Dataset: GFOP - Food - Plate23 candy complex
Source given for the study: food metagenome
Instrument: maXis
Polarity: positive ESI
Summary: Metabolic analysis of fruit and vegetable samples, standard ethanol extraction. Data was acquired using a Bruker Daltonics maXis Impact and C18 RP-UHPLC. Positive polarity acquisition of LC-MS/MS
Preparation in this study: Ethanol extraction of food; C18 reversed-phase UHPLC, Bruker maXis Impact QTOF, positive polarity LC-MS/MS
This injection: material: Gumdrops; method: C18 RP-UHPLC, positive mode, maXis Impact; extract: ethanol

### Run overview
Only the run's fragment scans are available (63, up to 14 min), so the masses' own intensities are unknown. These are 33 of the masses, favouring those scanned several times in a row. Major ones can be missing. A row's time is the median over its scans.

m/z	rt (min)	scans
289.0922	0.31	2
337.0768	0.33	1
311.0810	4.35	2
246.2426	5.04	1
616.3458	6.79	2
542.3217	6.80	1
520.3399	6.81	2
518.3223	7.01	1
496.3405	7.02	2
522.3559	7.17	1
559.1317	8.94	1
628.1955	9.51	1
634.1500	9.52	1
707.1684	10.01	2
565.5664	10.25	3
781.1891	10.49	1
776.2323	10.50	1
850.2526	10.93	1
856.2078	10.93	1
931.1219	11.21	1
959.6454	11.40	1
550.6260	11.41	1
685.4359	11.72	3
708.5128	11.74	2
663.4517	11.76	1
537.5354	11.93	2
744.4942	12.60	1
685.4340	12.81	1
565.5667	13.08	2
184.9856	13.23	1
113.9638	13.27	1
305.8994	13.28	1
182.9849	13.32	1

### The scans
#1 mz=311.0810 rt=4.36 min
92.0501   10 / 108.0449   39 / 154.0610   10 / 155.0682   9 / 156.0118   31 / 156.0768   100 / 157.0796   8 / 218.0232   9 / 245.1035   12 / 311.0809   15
[M+H]+ of C12H14N4O4S, probably Sulfadimethoxine, COc1cc(NS(=O)(=O)c2ccc(N)cc2)nc(OC)n1. Likely class: Benzene and substituted derivatives.
Peak formulas, by exact mass:
m/z 311.0809 C12H15N4O4S+ precursor
m/z 245.1035 C12H13N4O2+ (loss of H2O2S)
m/z 218.0232 C6H8N3O4S+ (*S(=O)(=O)Nc1cc(OC)nc(OC)n1)
m/z 156.0768 C6H10N3O2+ (*Nc1cc(OC)nc(OC)n1)
m/z 156.0118 C6H6NO2S+ (*S(=O)(=O)c1ccc(N)cc1)
m/z 154.0610 C6H8N3O2+ (*Nc1cc(OC)nc(OC)n1)
m/z 108.0449 C6H6NO+
m/z 92.0501 C6H6N+ (*c1ccc(N)cc1)
Ranked candidates for C12H14N4O4S [M+H]+:
0.79 Sulfadimethoxine, COc1cc(NS(=O)(=O)c2ccc(N)cc2)nc(OC)n1
0.09 sulphamoprine, COc1cc(OC)nc(NS(=O)(=O)c2ccc(N)cc2)n1
0.05 Sulfadoxine, COc1ncnc(NS(=O)(=O)c2ccc(N)cc2)c1OC
0.07 other

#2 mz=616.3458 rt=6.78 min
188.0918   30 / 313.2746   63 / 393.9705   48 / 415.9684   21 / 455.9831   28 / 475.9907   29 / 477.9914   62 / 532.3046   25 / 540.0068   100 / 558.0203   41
Likely formula C27H54NO12P ([M+H]+, ion C27H55NO12P+). Some main peaks are unassigned, so the spectrum may be mixed.

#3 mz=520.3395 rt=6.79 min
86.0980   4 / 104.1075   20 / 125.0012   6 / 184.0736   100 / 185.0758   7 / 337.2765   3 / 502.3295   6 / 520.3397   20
Lipid: LPC 18:2 (C26H50NO7P, [M+H]+). Double-bond position and branching are not determined.
Peak formulas, by exact mass:
m/z 520.3397 C26H51NO7P+ precursor
m/z 502.3295 C26H49NO6P+ (loss of H2O)
m/z 184.0736 C5H15NO4P+
m/z 104.1075 C5H14NO+

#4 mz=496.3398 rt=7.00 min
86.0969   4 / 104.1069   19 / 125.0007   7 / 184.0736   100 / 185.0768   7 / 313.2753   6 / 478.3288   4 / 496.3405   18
Fragments are those of a lysophosphatidylcholine. Mass fits LPC 16:0, C24H50NO7P, as [M+H]+.
Peak formulas, by exact mass:
m/z 496.3405 C24H51NO7P+ precursor
m/z 184.0736 C5H15NO4P+
m/z 104.1069 C5H14NO+
m/z 86.0969 C5H12N+

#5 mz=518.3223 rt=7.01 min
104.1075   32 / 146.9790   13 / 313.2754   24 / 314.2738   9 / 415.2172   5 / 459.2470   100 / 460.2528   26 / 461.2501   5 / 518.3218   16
Elutes with scan 4, and the two masses fit one molecule, C24H50NO7P, as [M+H]+ there and [M+Na]+ here. Level 3: C24H50NO7P | [M+Na]+ | LPC 16:0 or isomer. Branching and the place of the chain on the backbone are not determined. Belongs to lysophosphatidylcholine.
Peak formulas, by exact mass:
m/z 518.3218 C24H50NNaO7P+ precursor
m/z 459.2470 C21H41NaO7P+ (loss of C3H9N)
m/z 313.2754 C22H35N+•
m/z 104.1075 C5H14NO+

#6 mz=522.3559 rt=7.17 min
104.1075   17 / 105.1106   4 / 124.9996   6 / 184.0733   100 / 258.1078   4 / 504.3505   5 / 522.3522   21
[M+H]+ of LPC 18:1, C26H52NO7P (rule-based lipid annotation).
Peak formulas, by exact mass:
m/z 522.3522 C26H53NO7P+ precursor
m/z 184.0733 C5H15NO4P+
m/z 124.9996 C2H6O4P+
m/z 104.1075 C5H14NO+

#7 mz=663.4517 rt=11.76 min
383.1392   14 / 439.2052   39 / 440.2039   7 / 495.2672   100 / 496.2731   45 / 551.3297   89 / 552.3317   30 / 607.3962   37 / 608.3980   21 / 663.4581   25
Putatively Tris(2,4-di-tert-butylphenyl)phosphate (C42H63O4P, [M+H]+): CC(C)(C)c1ccc(OP(=O)(Oc2ccc(C(C)(C)C)cc2C(C)(C)C)Oc2ccc(C(C)(C)C)cc2C(C)(C)C)c(C(C)(C)C)c1. (Organic acids and derivatives > Organic phosphoric acids and derivatives).
Peak formulas, by exact mass:
m/z 663.4581 C42H64O4P+ precursor
m/z 608.3980 C38H57O4P+•
m/z 551.3297 C34H48O4P+
m/z 383.1392 C22H24O4P+

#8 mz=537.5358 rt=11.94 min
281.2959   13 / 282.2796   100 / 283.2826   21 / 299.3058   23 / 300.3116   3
Tentatively N-[2-(hexadecanoylamino)ethyl]hexadecanamide, CCCCCCCCCCCCCCCC(=O)NCCNC(=O)CCCCCCCCCCCCCCC or a related isomer (C34H68N2O2, [M+H]+). Likely class: Fatty Acyls.
Peak formulas, by exact mass:
m/z 299.3058 C18H39N2O+
m/z 282.2796 C18H36NO+
m/z 281.2959 C18H37N2+

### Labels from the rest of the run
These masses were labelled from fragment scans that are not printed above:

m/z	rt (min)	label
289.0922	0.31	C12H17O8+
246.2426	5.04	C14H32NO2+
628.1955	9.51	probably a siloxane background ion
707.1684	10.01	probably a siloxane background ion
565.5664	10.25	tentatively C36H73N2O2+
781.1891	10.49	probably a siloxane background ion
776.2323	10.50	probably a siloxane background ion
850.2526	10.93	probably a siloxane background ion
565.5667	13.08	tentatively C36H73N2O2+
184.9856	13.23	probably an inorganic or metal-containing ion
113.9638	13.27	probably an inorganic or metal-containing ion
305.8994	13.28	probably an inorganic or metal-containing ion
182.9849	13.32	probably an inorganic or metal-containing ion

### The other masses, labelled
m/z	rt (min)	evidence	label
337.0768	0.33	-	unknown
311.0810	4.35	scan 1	likely Sulfadimethoxine, C12H14N4O4S [M+H]+, often an added standard
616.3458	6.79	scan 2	probably C27H54NO12P [M+H]+ (the spectrum may be mixed)
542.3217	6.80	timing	probably [M+Na]+ of the molecule that gives 520.3399 (LPC 18:2)
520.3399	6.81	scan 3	LPC 18:2, C26H50NO7P [M+H]+
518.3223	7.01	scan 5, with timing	probably [M+Na]+ of the molecule that gives 496.3405 (LPC 16:0)
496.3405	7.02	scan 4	LPC 16:0, C24H50NO7P [M+H]+
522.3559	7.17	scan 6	LPC 18:1, C26H52NO7P [M+H]+
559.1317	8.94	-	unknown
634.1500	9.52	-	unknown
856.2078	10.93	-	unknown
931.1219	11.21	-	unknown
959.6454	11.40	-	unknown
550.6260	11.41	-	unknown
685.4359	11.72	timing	probably [M+Na]+ of the molecule that gives 663.4517 (putatively Tris(2,4-di-tert-butylphenyl)phosphate), usually a lab contaminant
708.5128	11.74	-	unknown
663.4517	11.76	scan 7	putatively Tris(2,4-di-tert-butylphenyl)phosphate, C42H63O4P [M+H]+, usually a lab contaminant
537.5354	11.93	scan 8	tentatively N-[2-(hexadecanoylamino)ethyl]hexadecanamide or an isomer, C34H68N2O2 [M+H]+, usually a lab contaminant
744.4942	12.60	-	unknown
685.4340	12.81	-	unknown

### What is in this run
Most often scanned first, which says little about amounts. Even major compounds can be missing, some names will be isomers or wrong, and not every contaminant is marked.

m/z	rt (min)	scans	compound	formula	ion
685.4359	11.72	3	putatively Tris(2,4-di-tert-butylphenyl)phosphate, usually a lab contaminant	C42H63O4P	probably [M+Na]+
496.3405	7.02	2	LPC 16:0	C24H50NO7P	[M+H]+
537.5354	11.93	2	tentatively N-[2-(hexadecanoylamino)ethyl]hexadecanamide or an isomer, usually a lab contaminant	C34H68N2O2	[M+H]+
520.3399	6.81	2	LPC 18:2	C26H50NO7P	[M+H]+
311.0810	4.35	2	likely Sulfadimethoxine, often an added standard	C12H14N4O4S	[M+H]+
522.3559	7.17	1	LPC 18:1	C26H52NO7P	[M+H]+